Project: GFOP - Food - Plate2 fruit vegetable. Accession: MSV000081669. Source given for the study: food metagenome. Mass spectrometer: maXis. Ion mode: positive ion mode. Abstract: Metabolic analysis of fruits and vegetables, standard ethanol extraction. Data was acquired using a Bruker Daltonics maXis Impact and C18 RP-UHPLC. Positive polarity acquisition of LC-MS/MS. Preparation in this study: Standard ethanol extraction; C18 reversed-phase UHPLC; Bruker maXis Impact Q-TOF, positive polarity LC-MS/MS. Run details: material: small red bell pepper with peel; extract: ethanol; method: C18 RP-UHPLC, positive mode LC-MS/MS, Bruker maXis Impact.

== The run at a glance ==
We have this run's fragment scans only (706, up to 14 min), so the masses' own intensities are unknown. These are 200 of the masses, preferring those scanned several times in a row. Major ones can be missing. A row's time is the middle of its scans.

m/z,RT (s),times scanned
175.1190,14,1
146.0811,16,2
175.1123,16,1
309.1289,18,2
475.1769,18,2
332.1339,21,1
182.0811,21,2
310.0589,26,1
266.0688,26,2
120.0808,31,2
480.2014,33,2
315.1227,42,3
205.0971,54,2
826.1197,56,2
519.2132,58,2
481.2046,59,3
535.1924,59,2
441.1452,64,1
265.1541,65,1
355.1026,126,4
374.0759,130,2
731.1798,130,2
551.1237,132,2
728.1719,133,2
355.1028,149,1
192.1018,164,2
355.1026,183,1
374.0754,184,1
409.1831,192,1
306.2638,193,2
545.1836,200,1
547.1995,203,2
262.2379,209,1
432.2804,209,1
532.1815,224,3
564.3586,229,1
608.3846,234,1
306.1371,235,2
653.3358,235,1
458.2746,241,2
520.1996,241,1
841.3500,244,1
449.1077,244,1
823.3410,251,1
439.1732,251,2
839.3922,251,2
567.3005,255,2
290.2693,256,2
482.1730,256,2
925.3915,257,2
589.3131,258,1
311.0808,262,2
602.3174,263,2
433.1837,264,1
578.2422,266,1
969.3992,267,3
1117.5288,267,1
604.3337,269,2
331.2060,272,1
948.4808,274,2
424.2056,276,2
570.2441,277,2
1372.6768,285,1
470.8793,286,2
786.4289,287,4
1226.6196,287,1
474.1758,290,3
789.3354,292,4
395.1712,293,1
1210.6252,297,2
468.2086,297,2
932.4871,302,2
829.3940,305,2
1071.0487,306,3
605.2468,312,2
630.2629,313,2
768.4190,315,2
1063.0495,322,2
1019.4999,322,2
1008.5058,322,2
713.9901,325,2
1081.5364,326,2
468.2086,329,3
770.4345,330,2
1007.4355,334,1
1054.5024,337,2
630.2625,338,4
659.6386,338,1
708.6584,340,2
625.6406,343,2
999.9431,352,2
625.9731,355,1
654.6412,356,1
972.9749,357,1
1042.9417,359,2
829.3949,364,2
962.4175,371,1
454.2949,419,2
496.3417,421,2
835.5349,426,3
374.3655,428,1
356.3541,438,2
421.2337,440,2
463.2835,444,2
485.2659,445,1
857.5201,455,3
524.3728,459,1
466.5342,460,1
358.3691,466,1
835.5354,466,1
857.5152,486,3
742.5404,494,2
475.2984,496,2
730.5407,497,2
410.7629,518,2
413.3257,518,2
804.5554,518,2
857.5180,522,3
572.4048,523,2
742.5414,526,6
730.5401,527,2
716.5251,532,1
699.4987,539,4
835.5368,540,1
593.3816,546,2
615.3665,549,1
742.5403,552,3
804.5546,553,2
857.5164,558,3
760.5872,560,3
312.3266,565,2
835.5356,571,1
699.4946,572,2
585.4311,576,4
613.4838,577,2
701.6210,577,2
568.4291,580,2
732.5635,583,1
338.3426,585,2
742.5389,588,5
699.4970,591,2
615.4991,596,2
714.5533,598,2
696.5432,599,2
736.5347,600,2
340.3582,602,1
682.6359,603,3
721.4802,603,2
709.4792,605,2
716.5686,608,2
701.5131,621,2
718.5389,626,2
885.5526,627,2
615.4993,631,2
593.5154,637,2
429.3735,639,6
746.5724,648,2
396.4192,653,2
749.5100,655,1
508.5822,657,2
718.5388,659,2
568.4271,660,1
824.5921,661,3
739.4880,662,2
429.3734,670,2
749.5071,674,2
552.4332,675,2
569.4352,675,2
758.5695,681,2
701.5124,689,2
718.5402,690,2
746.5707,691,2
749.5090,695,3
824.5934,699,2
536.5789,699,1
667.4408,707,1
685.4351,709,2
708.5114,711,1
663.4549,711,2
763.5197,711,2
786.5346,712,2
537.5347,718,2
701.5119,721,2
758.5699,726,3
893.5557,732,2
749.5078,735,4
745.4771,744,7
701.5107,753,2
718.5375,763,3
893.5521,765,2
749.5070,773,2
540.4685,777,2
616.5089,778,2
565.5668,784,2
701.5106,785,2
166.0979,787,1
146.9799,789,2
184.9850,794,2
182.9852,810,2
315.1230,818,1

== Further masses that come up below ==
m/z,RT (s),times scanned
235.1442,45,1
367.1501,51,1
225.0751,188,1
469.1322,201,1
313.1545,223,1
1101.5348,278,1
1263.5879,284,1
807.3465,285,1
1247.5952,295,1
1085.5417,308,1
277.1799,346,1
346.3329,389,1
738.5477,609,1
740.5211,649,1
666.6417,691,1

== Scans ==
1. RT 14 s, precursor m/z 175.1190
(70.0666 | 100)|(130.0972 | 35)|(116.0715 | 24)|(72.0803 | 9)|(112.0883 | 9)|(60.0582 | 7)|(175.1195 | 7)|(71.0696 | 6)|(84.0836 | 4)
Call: Putatively Arginine (C6H14N4O2, [M+H]+): N=C(N)NCCCC(N)C(=O)O.
Peak assignments:
- 175.1195 = C6H15N4O2+ precursor
- 130.0972 = C5H12N3O+ (CH3NO lost)
- 116.0715 = C5H10NO2+ from *CCCC(N)C(=O)O
- 112.0883 = C5H10N3+ (CH5NO2 lost)
- 72.0803 = C4H10N+ (C2H5N3O2 lost)

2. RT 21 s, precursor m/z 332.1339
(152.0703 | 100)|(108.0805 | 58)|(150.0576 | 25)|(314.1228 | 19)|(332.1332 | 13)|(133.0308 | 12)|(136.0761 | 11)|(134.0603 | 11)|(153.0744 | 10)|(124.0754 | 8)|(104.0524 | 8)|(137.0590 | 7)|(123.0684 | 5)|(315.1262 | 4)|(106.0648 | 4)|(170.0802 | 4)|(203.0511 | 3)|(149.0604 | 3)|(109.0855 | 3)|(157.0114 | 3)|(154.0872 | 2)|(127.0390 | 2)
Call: Tentatively Pyridoxine + O-Hex, Cc1ncc(COC2OC(CO)C(O)C(O)C2O)c(CO)c1O or a related isomer (C14H21NO8, [M+H]+). Class: Pyridines and derivatives.
Candidates for C14H21NO8 [M+H]+, with the chance of each:
- Pyridoxine + O-Hex, Cc1ncc(COC2OC(CO)C(O)C(O)C2O)c(CO)c1O, p=0.23
- Cc1ncc(COCC2OC(O)C(O)C(O)C2O)c(CO)c1O, p=0.06
- Cc1ncc(COC2(CO)OC(CO)C(O)C2O)c(CO)c1O, p=0.04
- none of these, p=0.67
Peak assignments:
- 332.1332 = C14H22NO8+ precursor
- 314.1228 = C14H20NO7+ (H2O lost)
- 152.0703 = C8H10NO2+ (C6H12O6 lost)
- 137.0590 = C8H9O2+ (C6H13NO6 lost)
- 136.0761 = C8H10NO+ (C6H12O7 lost)
- 134.0603 = C8H8NO+ (C6H14O7 lost)
- 124.0754 = C7H10NO+
- 108.0805 = C7H10N+

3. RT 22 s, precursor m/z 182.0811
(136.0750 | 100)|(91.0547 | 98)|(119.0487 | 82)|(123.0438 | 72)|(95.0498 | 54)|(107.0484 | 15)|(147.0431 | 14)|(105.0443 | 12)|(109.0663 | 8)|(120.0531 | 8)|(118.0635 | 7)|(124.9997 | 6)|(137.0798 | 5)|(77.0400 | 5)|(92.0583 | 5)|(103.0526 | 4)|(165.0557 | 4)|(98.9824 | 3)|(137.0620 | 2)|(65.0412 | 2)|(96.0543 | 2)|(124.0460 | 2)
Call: Level 2: Tyrosine | C9H11NO3 | [M+H]+ | NC(Cc1ccc(O)cc1)C(=O)O. Class: Carboxylic acids and derivatives.
Peak assignments:
- 165.0557 = C9H9O3+ (NH3 lost)
- 147.0431 = C9H7O2+ (H2O + NH3 lost)
- 136.0750 = C8H10NO+ tyrosine immonium
- 123.0438 = C7H7O2+ (C2H5NO lost)
- 119.0487 = C8H7O+ (CH5NO2 lost)
- 107.0484 = C7H7O+ hydroxybenzyl
- 95.0498 = C6H7O+ from *c1ccc(O)cc1
- 91.0547 = C7H7+ benzyl/tropylium

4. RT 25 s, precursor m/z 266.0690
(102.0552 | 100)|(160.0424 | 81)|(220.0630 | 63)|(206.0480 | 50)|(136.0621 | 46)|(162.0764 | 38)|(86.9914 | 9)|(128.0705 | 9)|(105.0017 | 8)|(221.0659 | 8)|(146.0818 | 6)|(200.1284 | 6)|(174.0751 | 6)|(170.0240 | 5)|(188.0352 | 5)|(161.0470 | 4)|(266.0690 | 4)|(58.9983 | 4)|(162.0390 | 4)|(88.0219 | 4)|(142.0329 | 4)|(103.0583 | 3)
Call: [M+H]+ of C9H15NO6S; best candidate, uncertain: O=C(O)CCCC(NC(CS)C(=O)O)C(=O)O. Class: Carboxylic acids and derivatives.
Candidates for C9H15NO6S [M+H]+, with the chance of each:
- O=C(O)CCCC(NC(CS)C(=O)O)C(=O)O, p=0.51
- 2-[bis(2-carboxyethyl)amino]-3-sulfanylpropanoic acid, O=C(O)CCN(CCC(=O)O)C(CS)C(=O)O, p=0.16
- CC(=O)OC(C)C(NC(CS)C(=O)O)C(=O)O (in silico), p=0.03
- none of these, p=0.30
Peak assignments:
- 266.0690 = C9H16NO6S+ precursor
- 220.0630 = C8H14NO4S+ (CH2O2 lost)
- 206.0480 = C7H12NO4S+ (C2H4O2 lost)
- 174.0751 = C7H12NO4+ (C2H4O2S lost)
- 162.0764 = C6H12NO4+ (C3H4O2S lost)
- 160.0424 = C6H10NO2S+ (C3H6O4 lost)
- 146.0818 = C6H12NO3+ (C3H4O3S lost)
- 128.0705 = C6H10NO2+ (C3H6O4S lost)
- 105.0017 = C3H5O2S+ (C6H11NO4 lost)
- 102.0552 = C4H8NO2+ (C5H8O4S lost)

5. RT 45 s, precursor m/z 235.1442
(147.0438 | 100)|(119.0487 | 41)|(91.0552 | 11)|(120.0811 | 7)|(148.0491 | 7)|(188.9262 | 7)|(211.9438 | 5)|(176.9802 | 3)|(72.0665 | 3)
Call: [M+H]+ of C13H18N2O2; best candidate, uncertain: Coumaroyl putrescin, NCCCCNC(=O)C=Cc1ccc(O)cc1. Class: Cinnamic acids and derivatives.
Candidates for C13H18N2O2 [M+H]+, with the chance of each:
- Coumaroyl putrescin, NCCCCNC(=O)C=Cc1ccc(O)cc1, p=0.57
- none of these, p=0.43
Peak assignments:
- 147.0438 = C9H7O2+ (C4H12N2 lost)
- 120.0811 = C8H10N+ (C5H9NO2 lost)
- 119.0487 = C8H7O+ (C5H12N2O lost)
- 91.0552 = C7H7+ (C6H12N2O2 lost)

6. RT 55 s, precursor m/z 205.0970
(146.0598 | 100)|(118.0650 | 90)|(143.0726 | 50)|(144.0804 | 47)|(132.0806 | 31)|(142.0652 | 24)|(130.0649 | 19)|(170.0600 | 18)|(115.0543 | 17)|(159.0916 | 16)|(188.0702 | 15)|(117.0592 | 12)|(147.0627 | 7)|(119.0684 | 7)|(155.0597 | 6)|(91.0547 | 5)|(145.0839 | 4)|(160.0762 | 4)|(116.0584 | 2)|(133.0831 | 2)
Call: Neutral formula C11H12N2O2 ([M+H]+); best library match Tryptophan, SMILES NC(Cc1c[nH]c2ccccc12)C(=O)O.
Peak assignments:
- 188.0702 = C11H10NO2+ (NH3 lost)
- 170.0600 = C11H8NO+ (H2O + NH3 lost)
- 159.0916 = C10H11N2+ tryptophan immonium
- 146.0598 = C9H8NO+ (C2H5NO lost)
- 144.0804 = C10H10N+ (CH3NO2 lost)
- 143.0726 = C10H9N+•
- 142.0652 = C10H8N+ (CH5NO2 lost)
- 132.0806 = C9H10N+ from *Cc1c[nH]c2ccccc12
- 130.0649 = C9H8N+ indolylmethyl (quinolinium)
- 118.0650 = C8H8N+ from *c1c[nH]c2ccccc12
- 115.0543 = C9H7+ (C2H6N2O2 lost)
- 91.0547 = C7H7+ (C4H6N2O2 lost)

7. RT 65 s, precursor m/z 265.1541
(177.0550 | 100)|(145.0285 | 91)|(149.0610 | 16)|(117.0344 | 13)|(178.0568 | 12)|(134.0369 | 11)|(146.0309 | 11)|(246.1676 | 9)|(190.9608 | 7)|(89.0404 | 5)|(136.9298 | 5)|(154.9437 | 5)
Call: Tentative: Feruloylputrescine (C14H20N2O3, [M+H]+), COc1cc(C=CC(=O)NCCCCN)ccc1O, or a close isomer.
Peak assignments:
- 177.0550 = C10H9O3+ (C4H12N2 lost)
- 149.0610 = C9H9O2+ (C5H12N2O lost)
- 145.0285 = C9H5O2+
- 117.0344 = C8H5O+ (C6H16N2O2 lost)

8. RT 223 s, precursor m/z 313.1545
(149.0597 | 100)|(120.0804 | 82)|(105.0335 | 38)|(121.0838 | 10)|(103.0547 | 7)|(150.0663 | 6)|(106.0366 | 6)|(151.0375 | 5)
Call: Tentatively Phe-Phe, NC(Cc1ccccc1)C(=O)NC(Cc1ccccc1)C(=O)O or a related isomer (C18H20N2O3, [M+H]+). Class: Carboxylic acids and derivatives.
Peak assignments:
- 149.0597 = C9H9O2+ (C9H12N2O lost)
- 120.0804 = C8H10N+ (C10H11NO3 lost)
- 105.0335 = C7H5O+
- 103.0547 = C8H7+

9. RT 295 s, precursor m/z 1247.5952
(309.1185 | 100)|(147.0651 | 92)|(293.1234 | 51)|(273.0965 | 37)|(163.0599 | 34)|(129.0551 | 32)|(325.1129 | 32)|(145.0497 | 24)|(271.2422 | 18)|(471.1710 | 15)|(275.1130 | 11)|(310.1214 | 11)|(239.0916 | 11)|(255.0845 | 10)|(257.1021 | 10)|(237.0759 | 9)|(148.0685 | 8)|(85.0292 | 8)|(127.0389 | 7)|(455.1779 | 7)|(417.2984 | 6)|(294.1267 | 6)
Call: Tentatively C=CC(C)(CCC=C(C)CCC=C(C)CCC=C(C)COC1OC(COC2OC(C)C(O)C(O)C2O)C(OC2OC(C)C(OC3OC(CO)C(O)C(O)C3O)C(O)C2O)C(O)C1O)OC1OC(CO)C(O)C(O)C1OC1OC(CO)C(O)C(O)C1O or a related isomer (C56H94O30, [M+H]+). Class: Prenol lipids.
Peak assignments:
- 471.1710 = C18H31O14+
- 417.2984 = C26H41O4+
- 325.1129 = C12H21O10+
- 309.1185 = C12H21O9+
- 293.1234 = C12H21O8+
- 275.1130 = C12H19O7+
- 273.0965 = C12H17O7+
- 271.2422 = C20H31+
- 257.1021 = C12H17O6+
- 239.0916 = C12H15O5+
- 237.0759 = C12H13O5+
- 163.0599 = C6H11O5+
- 147.0651 = C6H11O4+
- 145.0497 = C6H9O4+
- 129.0551 = C6H9O3+
- 127.0389 = C6H7O3+
- 85.0292 = C4H5O2+

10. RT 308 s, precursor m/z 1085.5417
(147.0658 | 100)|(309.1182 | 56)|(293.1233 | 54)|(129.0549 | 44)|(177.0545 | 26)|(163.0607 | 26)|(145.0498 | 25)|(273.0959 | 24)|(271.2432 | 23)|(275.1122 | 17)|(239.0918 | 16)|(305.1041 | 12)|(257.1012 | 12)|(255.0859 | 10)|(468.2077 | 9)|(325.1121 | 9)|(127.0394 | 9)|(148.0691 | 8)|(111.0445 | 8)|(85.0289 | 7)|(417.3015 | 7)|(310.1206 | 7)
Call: Level 3: C50H84O25 | [M+H]+ | Capsianoside ii or isomer | O1C(C)C(O)C(O)C(O)C1OCC1OC(OC2C(O)C(C)OC(OCC(C)=CCCC(C)=CCCC(C)=CCCC(C)(C=C)OC3OC(CO)C(O)C(O)C3OC3OC(CO)C(O)C(O)C3O)C2O)C(O)C(O)C1O. Compound class: Prenol lipids.
Peak assignments:
- 417.3015 = C26H41O4+
- 325.1121 = C12H21O10+
- 309.1182 = C12H21O9+
- 293.1233 = C12H21O8+
- 275.1122 = C12H19O7+
- 273.0959 = C12H17O7+
- 271.2432 = C20H31+
- 257.1012 = C12H17O6+
- 255.0859 = C12H15O6+
- 239.0918 = C12H15O5+
- 163.0607 = C6H11O5+
- 147.0658 = C6H11O4+
- 145.0498 = C6H9O4+
- 129.0549 = C6H9O3+
- 127.0394 = C6H7O3+
- 111.0445 = C6H7O2+
- 85.0289 = C4H5O2+

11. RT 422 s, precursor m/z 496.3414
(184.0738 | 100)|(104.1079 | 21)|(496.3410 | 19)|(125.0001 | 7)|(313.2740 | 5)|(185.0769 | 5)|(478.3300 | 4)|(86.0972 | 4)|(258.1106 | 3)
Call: Fragments are those of a lysophosphatidylcholine. Mass fits LPC 16:0, C24H50NO7P, as [M+H]+.
Peak assignments:
- 496.3410 = C24H51NO7P+ precursor
- 478.3300 = C24H49NO6P+ (H2O lost)
- 313.2740 = C19H37O3+ (C5H14NO4P lost)
- 184.0738 = C5H15NO4P+
- 125.0001 = C2H6O4P+
- 104.1079 = C5H14NO+

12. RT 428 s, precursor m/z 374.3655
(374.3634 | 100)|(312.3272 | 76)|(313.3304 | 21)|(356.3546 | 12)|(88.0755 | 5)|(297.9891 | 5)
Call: Tentatively 2-[hexadecyl-[2-(2-hydroxyethoxy)ethyl]amino]ethanol, CCCCCCCCCCCCCCCCN(CCO)CCOCCO or a related isomer (C22H47NO3, [M+H]+). Class: Organonitrogen compounds.
Candidates for C22H47NO3 [M+H]+, with the chance of each:
- 2-[hexadecyl-[2-(2-hydroxyethoxy)ethyl]amino]ethanol, CCCCCCCCCCCCCCCCN(CCO)CCOCCO, p=0.42
- none of these, p=0.58
Peak assignments:
- 374.3634 = C22H48NO3+ precursor
- 356.3546 = C22H46NO2+ (H2O lost)
- 312.3272 = C20H42NO+ (C2H6O2 lost)
- 88.0755 = C4H10NO+

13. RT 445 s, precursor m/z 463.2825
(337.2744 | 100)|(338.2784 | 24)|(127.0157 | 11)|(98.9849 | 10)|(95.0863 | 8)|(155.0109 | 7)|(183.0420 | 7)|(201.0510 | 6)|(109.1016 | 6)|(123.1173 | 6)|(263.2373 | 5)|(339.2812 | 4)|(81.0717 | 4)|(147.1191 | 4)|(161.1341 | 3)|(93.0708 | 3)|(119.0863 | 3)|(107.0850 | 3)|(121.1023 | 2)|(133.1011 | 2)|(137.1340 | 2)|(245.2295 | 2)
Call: Tentatively CCCCCC=CCC=CCCCCCCCC(=O)OCC(O)COP(=O)(O)OCC or a related isomer (C23H43O7P, [M+H]+). Class: Glycerophospholipids.
Candidates for C23H43O7P [M+H]+, with the chance of each:
- CCCCCC=CCC=CCCCCCCCC(=O)OCC(O)COP(=O)(O)OCC, p=0.41
- CCCCCC=CCC=CCCCCCCCC(=O)OC(CO)COP(=O)(O)OCC (in silico), p=0.05
- none of these, p=0.54
Peak assignments:
- 337.2744 = C21H37O3+ (C2H7O4P lost)
- 263.2373 = C18H31O+
- 183.0420 = C5H12O5P+
- 155.0109 = C3H8O5P+
- 127.0157 = C2H8O4P+
- 123.1173 = C9H15+
- 109.1016 = C8H13+
- 98.9849 = H4O4P+
- 95.0863 = C7H11+

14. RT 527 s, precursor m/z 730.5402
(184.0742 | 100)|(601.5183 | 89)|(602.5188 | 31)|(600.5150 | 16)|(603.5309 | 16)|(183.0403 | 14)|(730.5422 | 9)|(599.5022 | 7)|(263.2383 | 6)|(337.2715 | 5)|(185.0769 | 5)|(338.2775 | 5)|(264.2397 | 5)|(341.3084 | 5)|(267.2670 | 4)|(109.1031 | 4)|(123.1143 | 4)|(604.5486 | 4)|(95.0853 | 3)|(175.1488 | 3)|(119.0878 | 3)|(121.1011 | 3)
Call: PC 32:2, C40H76NO8P, [M+H]+; phosphatidylcholine by its class-specific fragments.
Peak assignments:
- 730.5422 = C40H77NO8P+ precursor
- 601.5183 = C39H69O4+
- 600.5150 = C35H71NO4P+ (C5H6O4 lost)
- 599.5022 = C39H67O4+
- 267.2670 = C18H35O+
- 263.2383 = C18H31O+
- 184.0742 = C5H15NO4P+

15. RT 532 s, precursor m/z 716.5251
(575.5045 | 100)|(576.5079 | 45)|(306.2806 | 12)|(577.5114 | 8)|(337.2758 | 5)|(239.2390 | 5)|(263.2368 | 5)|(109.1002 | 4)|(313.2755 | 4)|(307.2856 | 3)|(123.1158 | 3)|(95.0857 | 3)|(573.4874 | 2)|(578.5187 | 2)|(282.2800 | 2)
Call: Lipid: PE 34:2 (C39H74NO8P, [M+H]+). Only the total of carbons and double bonds is known.
Peak assignments:
- 575.5045 = C37H67O4+ (C2H8NO4P lost)
- 337.2758 = C21H37O3+
- 306.2806 = C20H36NO+
- 263.2368 = C18H31O+
- 239.2390 = C16H31O+

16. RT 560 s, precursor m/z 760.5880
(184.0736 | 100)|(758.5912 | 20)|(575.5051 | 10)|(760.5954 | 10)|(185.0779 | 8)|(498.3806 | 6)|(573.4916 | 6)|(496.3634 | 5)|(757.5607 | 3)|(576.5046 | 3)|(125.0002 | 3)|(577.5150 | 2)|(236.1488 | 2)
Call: Fragments are those of a phosphatidylcholine. Mass fits PC 34:1, C42H82NO8P, as [M+H]+.
Peak assignments:
- 575.5051 = C37H67O4+
- 184.0736 = C5H15NO4P+

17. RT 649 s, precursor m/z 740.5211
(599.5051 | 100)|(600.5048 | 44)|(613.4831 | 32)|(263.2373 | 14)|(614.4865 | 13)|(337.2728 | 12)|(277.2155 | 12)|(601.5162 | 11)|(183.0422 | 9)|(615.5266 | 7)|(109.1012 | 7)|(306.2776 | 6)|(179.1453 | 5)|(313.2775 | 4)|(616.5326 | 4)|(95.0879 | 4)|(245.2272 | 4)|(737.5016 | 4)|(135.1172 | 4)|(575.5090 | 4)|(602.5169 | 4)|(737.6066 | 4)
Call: Level 3: PE 36:4 | C41H74NO8P | [M+H]+.
Peak assignments:
- 616.5326 = C39H70NO4+ (C2H5O4P lost)
- 601.5162 = C39H69O4+ (C2H6NO4P lost)
- 599.5051 = C39H67O4+ (C2H8NO4P lost)
- 337.2728 = C21H37O3+
- 306.2776 = C20H36NO+
- 277.2155 = C18H29O2+
- 263.2373 = C18H31O+
- 183.0422 = C5H12O5P+
- 109.1012 = C8H13+

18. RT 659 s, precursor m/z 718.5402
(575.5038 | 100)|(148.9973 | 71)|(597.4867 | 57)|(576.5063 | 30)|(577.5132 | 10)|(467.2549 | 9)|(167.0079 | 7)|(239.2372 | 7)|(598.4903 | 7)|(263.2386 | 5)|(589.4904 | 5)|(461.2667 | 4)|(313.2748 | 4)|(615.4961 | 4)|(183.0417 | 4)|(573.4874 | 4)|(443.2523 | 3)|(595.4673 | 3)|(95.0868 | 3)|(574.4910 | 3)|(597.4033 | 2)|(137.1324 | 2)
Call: [M+NH4]+ of C39H73O8P: 1-palmitoyl-2-linoleoyl-glycero-3-phosphoethanol, CCCCCC=CCC=CCCCCCCCC(=O)OC(COC(=O)CCCCCCCCCCCCCCC)COP(=O)(O)OCC, or an isomer much like it. Class: Glycerophospholipids.
Candidates for C39H73O8P [M+NH4]+, with the chance of each:
- 1-palmitoyl-2-linoleoyl-glycero-3-phosphoethanol, CCCCCC=CCC=CCCCCCCCC(=O)OC(COC(=O)CCCCCCCCCCCCCCC)COP(=O)(O)OCC, p=0.48
- CCCCCC=CCC=CCCCCCCCC(=O)OCC(COP(=O)(O)OCC)OC(=O)CCCCCCCCCCCCCCC, p=0.08
- none of these, p=0.44
Peak assignments:
- 597.4867 = C32H70O7P+ (C7H7NO lost)
- 575.5038 = C37H67O4+
- 461.2667 = C23H42O7P+
- 263.2386 = C18H31O+
- 239.2372 = C16H31O+

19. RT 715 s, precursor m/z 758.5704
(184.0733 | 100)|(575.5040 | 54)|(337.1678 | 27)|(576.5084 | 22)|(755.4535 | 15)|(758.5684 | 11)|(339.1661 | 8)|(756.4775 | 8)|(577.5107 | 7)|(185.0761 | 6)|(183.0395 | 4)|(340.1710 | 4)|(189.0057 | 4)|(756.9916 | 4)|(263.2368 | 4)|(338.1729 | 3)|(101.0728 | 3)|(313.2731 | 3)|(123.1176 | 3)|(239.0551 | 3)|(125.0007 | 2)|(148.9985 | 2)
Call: Level 3: PC 34:2 | C42H80NO8P | [M+H]+.
Peak assignments:
- 758.5684 = C42H81NO8P+ precursor
- 575.5040 = C37H67O4+ (C5H14NO4P lost)
- 184.0733 = C5H15NO4P+

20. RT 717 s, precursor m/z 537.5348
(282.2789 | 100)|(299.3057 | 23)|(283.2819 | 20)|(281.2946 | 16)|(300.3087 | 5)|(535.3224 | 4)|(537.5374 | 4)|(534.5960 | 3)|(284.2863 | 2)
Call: Tentatively N-[2-(hexadecanoylamino)ethyl]hexadecanamide, CCCCCCCCCCCCCCCC(=O)NCCNC(=O)CCCCCCCCCCCCCCC or a related isomer (C34H68N2O2, [M+H]+).
Peak assignments:
- 537.5374 = C34H69N2O2+ precursor
- 299.3057 = C18H39N2O+
- 282.2789 = C18H36NO+
- 281.2946 = C18H37N2+

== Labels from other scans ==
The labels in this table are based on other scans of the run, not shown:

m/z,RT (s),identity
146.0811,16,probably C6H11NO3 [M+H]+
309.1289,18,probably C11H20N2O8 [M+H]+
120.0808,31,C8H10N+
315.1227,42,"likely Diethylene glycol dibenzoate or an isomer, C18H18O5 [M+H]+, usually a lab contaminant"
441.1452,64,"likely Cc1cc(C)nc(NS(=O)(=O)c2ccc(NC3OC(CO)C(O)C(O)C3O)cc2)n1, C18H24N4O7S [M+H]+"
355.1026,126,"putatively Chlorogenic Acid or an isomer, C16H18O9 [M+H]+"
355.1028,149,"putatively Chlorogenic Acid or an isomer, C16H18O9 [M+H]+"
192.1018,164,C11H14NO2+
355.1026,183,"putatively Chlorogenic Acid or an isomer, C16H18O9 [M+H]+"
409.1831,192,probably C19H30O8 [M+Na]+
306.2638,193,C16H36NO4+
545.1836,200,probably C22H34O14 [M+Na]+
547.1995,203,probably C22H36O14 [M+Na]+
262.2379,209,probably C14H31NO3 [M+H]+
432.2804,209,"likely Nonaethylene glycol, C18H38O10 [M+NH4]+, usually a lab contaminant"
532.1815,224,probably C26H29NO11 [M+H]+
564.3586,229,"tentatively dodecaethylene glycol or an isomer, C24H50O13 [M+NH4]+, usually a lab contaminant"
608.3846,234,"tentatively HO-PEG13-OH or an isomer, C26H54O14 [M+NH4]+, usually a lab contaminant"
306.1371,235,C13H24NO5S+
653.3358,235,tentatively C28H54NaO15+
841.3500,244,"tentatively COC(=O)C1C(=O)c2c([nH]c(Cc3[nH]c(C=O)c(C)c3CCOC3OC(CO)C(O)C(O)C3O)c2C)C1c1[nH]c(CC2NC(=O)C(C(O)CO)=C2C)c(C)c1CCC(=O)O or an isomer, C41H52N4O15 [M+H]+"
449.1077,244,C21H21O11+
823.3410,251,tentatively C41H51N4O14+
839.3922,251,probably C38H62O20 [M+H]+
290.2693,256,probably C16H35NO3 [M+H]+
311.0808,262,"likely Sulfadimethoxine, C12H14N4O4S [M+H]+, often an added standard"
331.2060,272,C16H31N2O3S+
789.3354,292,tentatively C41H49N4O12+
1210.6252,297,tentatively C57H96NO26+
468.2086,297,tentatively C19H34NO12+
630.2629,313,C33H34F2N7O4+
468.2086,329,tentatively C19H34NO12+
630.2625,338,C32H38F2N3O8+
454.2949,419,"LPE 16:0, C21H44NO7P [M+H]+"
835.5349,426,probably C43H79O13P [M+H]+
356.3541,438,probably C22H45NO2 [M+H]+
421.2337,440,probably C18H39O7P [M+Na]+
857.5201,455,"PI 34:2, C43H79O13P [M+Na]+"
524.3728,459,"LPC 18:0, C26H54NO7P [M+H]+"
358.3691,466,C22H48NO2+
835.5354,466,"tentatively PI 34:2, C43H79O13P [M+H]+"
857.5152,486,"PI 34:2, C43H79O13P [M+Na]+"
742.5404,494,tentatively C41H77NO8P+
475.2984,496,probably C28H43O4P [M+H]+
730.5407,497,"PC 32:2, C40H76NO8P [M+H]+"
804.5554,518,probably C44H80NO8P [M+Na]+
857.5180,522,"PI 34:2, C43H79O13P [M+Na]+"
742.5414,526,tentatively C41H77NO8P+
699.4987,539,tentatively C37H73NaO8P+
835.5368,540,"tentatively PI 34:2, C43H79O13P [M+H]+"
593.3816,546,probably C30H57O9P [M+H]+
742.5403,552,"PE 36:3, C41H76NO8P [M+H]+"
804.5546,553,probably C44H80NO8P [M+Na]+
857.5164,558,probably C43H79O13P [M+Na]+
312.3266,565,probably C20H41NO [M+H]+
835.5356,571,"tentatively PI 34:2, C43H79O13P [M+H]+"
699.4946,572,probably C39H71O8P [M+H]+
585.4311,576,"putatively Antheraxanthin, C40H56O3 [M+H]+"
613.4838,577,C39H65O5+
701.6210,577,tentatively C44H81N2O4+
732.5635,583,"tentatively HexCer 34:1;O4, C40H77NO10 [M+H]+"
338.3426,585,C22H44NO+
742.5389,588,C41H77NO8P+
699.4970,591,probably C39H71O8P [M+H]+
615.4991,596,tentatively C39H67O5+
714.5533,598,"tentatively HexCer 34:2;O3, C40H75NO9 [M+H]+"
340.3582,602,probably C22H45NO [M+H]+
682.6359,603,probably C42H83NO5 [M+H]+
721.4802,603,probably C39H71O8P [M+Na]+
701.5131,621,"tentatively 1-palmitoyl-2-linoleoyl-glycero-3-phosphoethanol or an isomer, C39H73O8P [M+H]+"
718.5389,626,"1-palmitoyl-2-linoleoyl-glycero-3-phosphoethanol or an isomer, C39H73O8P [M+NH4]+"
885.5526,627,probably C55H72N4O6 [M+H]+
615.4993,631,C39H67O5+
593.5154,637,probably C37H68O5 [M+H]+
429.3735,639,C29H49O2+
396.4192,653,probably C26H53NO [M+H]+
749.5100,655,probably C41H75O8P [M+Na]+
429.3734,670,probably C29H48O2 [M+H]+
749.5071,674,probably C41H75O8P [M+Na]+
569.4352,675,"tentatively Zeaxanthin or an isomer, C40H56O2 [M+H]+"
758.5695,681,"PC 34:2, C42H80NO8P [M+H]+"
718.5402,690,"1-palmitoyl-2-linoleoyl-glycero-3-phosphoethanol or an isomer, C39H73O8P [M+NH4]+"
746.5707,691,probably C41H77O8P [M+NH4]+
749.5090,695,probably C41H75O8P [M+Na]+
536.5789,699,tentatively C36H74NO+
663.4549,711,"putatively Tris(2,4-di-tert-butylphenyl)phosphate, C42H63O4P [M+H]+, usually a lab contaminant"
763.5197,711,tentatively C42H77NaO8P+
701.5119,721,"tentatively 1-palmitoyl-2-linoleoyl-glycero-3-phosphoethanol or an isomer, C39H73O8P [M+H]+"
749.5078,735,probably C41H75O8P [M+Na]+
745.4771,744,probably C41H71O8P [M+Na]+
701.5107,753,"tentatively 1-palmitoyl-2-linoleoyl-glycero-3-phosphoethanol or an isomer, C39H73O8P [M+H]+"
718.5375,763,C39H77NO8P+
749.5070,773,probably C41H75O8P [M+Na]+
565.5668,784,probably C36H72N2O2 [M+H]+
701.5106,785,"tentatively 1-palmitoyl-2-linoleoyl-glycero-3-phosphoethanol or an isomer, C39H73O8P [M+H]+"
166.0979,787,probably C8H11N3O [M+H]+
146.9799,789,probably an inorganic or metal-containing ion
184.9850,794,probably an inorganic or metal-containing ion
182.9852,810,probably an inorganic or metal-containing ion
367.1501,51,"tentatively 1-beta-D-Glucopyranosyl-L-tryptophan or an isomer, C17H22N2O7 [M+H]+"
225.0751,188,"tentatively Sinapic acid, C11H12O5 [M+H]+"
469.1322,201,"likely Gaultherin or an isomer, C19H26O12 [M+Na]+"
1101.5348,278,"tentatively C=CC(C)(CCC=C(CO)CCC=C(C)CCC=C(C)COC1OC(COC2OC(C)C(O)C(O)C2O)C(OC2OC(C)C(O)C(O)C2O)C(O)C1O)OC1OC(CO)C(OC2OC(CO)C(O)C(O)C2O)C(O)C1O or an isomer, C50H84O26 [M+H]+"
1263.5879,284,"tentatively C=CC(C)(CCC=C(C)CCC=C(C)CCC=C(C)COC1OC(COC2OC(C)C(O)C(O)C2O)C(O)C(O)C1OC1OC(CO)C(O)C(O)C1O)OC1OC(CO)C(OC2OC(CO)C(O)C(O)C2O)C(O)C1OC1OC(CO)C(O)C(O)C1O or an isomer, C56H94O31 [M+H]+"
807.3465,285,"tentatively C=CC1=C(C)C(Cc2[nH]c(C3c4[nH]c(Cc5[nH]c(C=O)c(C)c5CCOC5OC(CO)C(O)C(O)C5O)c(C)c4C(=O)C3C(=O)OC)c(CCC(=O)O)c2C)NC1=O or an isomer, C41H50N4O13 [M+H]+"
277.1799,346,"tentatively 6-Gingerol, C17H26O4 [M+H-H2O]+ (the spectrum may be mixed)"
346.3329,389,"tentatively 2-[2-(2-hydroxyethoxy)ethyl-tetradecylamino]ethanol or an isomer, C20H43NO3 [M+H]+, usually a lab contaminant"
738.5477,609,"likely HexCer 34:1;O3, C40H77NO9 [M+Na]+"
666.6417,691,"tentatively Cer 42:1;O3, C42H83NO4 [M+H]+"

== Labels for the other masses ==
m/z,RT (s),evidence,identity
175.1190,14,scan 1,"putatively Arginine, C6H14N4O2 [M+H]+"
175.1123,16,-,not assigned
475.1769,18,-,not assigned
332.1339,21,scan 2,"tentatively Pyridoxine + O-Hex or an isomer, C14H21NO8 [M+H]+"
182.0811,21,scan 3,"putatively Tyrosine, C9H11NO3 [M+H]+"
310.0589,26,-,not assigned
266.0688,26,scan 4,"tentatively O=C(O)CCCC(NC(CS)C(=O)O)C(=O)O, C9H15NO6S [M+H]+"
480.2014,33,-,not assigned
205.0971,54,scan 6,"putatively Tryptophan, C11H12N2O2 [M+H]+"
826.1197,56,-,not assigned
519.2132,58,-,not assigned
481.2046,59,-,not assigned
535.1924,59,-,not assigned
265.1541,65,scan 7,"tentatively Feruloylputrescine or an isomer, C14H20N2O3 [M+H]+"
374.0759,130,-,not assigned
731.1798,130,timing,probably [2M+Na]+ of the molecule that gives 355.1026 (putatively Chlorogenic Acid or an isomer)
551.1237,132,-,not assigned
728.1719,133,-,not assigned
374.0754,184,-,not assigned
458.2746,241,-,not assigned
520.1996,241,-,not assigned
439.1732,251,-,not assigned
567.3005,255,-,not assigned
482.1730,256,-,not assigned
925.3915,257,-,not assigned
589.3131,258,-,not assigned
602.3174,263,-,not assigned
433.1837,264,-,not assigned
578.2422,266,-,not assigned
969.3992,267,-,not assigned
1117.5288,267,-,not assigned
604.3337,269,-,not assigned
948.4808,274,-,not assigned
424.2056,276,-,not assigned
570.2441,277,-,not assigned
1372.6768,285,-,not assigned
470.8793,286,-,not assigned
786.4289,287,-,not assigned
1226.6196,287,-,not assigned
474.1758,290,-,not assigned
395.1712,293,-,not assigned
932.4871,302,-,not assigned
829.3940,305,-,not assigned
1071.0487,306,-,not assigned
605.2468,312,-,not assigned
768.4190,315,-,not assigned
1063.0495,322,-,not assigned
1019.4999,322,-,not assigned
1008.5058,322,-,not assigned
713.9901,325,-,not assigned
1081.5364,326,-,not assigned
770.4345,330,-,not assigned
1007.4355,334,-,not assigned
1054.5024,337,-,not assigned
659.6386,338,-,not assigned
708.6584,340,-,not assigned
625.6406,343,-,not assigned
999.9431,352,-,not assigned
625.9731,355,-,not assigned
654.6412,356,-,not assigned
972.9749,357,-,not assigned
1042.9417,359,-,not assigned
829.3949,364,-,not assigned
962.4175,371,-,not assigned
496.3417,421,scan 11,"LPC 16:0, C24H50NO7P [M+H]+"
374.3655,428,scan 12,"tentatively 2-[hexadecyl-[2-(2-hydroxyethoxy)ethyl]amino]ethanol or an isomer, C22H47NO3 [M+H]+, usually a lab contaminant"
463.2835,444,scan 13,"tentatively CCCCCC=CCC=CCCCCCCCC(=O)OCC(O)COP(=O)(O)OCC or an isomer, C23H43O7P [M+H]+"
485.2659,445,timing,probably [M+Na]+ of the molecule that gives 463.2835 (tentatively CCCCCC=CCC=CCCCCCCCC(=O)OCC(O)COP(=O)(O)OCC or an isomer)
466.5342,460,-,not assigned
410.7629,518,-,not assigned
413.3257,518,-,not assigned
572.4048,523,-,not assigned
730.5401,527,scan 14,"PC 32:2, C40H76NO8P [M+H]+"
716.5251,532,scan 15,"PE 34:2, C39H74NO8P [M+H]+"
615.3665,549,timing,probably [M+Na]+ of the molecule that gives 593.3816 (C30H57O9P)
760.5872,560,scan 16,"PC 34:1, C42H82NO8P [M+H]+"
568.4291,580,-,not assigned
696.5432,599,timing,probably [M+H-H2O]+ of the molecule that gives 714.5533 (tentatively HexCer 34:2;O3)
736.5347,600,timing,probably [M+Na]+ of the molecule that gives 714.5533 (tentatively HexCer 34:2;O3)
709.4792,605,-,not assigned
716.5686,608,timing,probably [M+H]+ of the molecule that gives 738.5477 (likely HexCer 34:1;O3)
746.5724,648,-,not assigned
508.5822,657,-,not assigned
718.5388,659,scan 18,"1-palmitoyl-2-linoleoyl-glycero-3-phosphoethanol or an isomer, C39H73O8P [M+NH4]+"
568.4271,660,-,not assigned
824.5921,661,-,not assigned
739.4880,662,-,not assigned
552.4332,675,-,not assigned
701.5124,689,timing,probably [M+H]+ of the molecule that gives 718.5402 (C39H73O8P)
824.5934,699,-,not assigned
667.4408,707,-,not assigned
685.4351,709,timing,"probably [M+Na]+ of the molecule that gives 663.4549 (putatively Tris(2,4-di-tert-butylphenyl)phosphate), usually a lab contaminant"
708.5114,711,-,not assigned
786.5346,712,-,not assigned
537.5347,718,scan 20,"tentatively N-[2-(hexadecanoylamino)ethyl]hexadecanamide or an isomer, C34H68N2O2 [M+H]+, usually a lab contaminant"
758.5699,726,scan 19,"PC 34:2, C42H80NO8P [M+H]+"
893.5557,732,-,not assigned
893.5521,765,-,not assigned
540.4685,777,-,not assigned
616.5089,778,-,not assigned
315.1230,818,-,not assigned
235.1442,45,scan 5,"tentatively Coumaroyl putrescin, C13H18N2O2 [M+H]+"
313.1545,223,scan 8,"tentatively Phe-Phe or an isomer, C18H20N2O3 [M+H]+"
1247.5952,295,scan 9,"tentatively C=CC(C)(CCC=C(C)CCC=C(C)CCC=C(C)COC1OC(COC2OC(C)C(O)C(O)C2O)C(OC2OC(C)C(OC3OC(CO)C(O)C(O)C3O)C(O)C2O)C(O)C1O)OC1OC(CO)C(O)C(O)C1OC1OC(CO)C(O)C(O)C1O or an isomer, C56H94O30 [M+H]+"
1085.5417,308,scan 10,"tentatively Capsianoside ii or an isomer, C50H84O25 [M+H]+"
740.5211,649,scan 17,"PE 36:4, C41H74NO8P [M+H]+"

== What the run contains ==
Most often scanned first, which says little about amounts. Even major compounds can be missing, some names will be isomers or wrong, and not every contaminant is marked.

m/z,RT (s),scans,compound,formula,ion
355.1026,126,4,putatively Chlorogenic Acid or an isomer,C16H18O9,[M+H]+
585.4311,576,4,putatively Antheraxanthin,C40H56O3,[M+H]+
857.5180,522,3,PI 34:2,C43H79O13P,[M+Na]+
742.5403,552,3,PE 36:3,C41H76NO8P,[M+H]+
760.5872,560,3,PC 34:1,C42H82NO8P,[M+H]+
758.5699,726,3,PC 34:2,C42H80NO8P,[M+H]+
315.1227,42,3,"likely Diethylene glycol dibenzoate or an isomer, usually a lab contaminant",C18H18O5,[M+H]+
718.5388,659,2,1-palmitoyl-2-linoleoyl-glycero-3-phosphoethanol or an isomer,C39H73O8P,[M+NH4]+
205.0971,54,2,putatively Tryptophan,C11H12N2O2,[M+H]+
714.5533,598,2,tentatively HexCer 34:2;O3,C40H75NO9,[M+H]+
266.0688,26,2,tentatively O=C(O)CCCC(NC(CS)C(=O)O)C(=O)O,C9H15NO6S,[M+H]+
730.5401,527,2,PC 32:2,C40H76NO8P,[M+H]+
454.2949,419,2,LPE 16:0,C21H44NO7P,[M+H]+
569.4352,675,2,tentatively Zeaxanthin or an isomer,C40H56O2,[M+H]+
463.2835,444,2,tentatively CCCCCC=CCC=CCCCCCCCC(=O)OCC(O)COP(=O)(O)OCC or an isomer,C23H43O7P,[M+H]+
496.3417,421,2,LPC 16:0,C24H50NO7P,[M+H]+
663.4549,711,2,"putatively Tris(2,4-di-tert-butylphenyl)phosphate, usually a lab contaminant",C42H63O4P,[M+H]+
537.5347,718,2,"tentatively N-[2-(hexadecanoylamino)ethyl]hexadecanamide or an isomer, usually a lab contaminant",C34H68N2O2,[M+H]+
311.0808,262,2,"likely Sulfadimethoxine, often an added standard",C12H14N4O4S,[M+H]+
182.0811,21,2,putatively Tyrosine,C9H11NO3,[M+H]+
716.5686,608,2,likely HexCer 34:1;O3,C40H77NO9,probably [M+H]+
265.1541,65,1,tentatively Feruloylputrescine or an isomer,C14H20N2O3,[M+H]+
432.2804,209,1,"likely Nonaethylene glycol, usually a lab contaminant",C18H38O10,[M+NH4]+
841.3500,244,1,tentatively COC(=O)C1C(=O)c2c([nH]c(Cc3[nH]c(C=O)c(C)c3CCOC3OC(CO)C(O)C(O)C3O)c2C)C1c1[nH]c(CC2NC(=O)C(C(O)CO)=C2C)c(C)c1CCC(=O)O or an isomer,C41H52N4O15,[M+H]+
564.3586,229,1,"tentatively dodecaethylene glycol or an isomer, usually a lab contaminant",C24H50O13,[M+NH4]+
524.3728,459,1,LPC 18:0,C26H54NO7P,[M+H]+
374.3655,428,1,"tentatively 2-[hexadecyl-[2-(2-hydroxyethoxy)ethyl]amino]ethanol or an isomer, usually a lab contaminant",C22H47NO3,[M+H]+
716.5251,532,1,PE 34:2,C39H74NO8P,[M+H]+
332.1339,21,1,tentatively Pyridoxine + O-Hex or an isomer,C14H21NO8,[M+H]+
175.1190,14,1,putatively Arginine,C6H14N4O2,[M+H]+
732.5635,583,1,tentatively HexCer 34:1;O4,C40H77NO10,[M+H]+
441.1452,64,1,likely Cc1cc(C)nc(NS(=O)(=O)c2ccc(NC3OC(CO)C(O)C(O)C3O)cc2)n1,C18H24N4O7S,[M+H]+
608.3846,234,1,"tentatively HO-PEG13-OH or an isomer, usually a lab contaminant",C26H54O14,[M+NH4]+
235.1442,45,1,tentatively Coumaroyl putrescin,C13H18N2O2,[M+H]+
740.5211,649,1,PE 36:4,C41H74NO8P,[M+H]+
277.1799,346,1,tentatively 6-Gingerol (the spectrum may be mixed),C17H26O4,[M+H-H2O]+
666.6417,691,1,tentatively Cer 42:1;O3,C42H83NO4,[M+H]+
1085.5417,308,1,tentatively Capsianoside ii or an isomer,C50H84O25,[M+H]+
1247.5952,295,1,tentatively C=CC(C)(CCC=C(C)CCC=C(C)CCC=C(C)COC1OC(COC2OC(C)C(O)C(O)C2O)C(OC2OC(C)C(OC3OC(CO)C(O)C(O)C3O)C(O)C2O)C(O)C1O)OC1OC(CO)C(O)C(O)C1OC1OC(CO)C(O)C(O)C1O or an isomer,C56H94O30,[M+H]+
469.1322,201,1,likely Gaultherin or an isomer,C19H26O12,[M+Na]+
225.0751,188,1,tentatively Sinapic acid,C11H12O5,[M+H]+
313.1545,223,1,tentatively Phe-Phe or an isomer,C18H20N2O3,[M+H]+
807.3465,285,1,tentatively C=CC1=C(C)C(Cc2[nH]c(C3c4[nH]c(Cc5[nH]c(C=O)c(C)c5CCOC5OC(CO)C(O)C(O)C5O)c(C)c4C(=O)C3C(=O)OC)c(CCC(=O)O)c2C)NC1=O or an isomer,C41H50N4O13,[M+H]+
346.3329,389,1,"tentatively 2-[2-(2-hydroxyethoxy)ethyl-tetradecylamino]ethanol or an isomer, usually a lab contaminant",C20H43NO3,[M+H]+
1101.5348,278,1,tentatively C=CC(C)(CCC=C(CO)CCC=C(C)CCC=C(C)COC1OC(COC2OC(C)C(O)C(O)C2O)C(OC2OC(C)C(O)C(O)C2O)C(O)C1O)OC1OC(CO)C(OC2OC(CO)C(O)C(O)C2O)C(O)C1O or an isomer,C50H84O26,[M+H]+
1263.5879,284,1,tentatively C=CC(C)(CCC=C(C)CCC=C(C)CCC=C(C)COC1OC(COC2OC(C)C(O)C(O)C2O)C(O)C(O)C1OC1OC(CO)C(O)C(O)C1O)OC1OC(CO)C(OC2OC(CO)C(O)C(O)C2O)C(O)C1OC1OC(CO)C(O)C(O)C1O or an isomer,C56H94O31,[M+H]+
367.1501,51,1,tentatively 1-beta-D-Glucopyranosyl-L-tryptophan or an isomer,C17H22N2O7,[M+H]+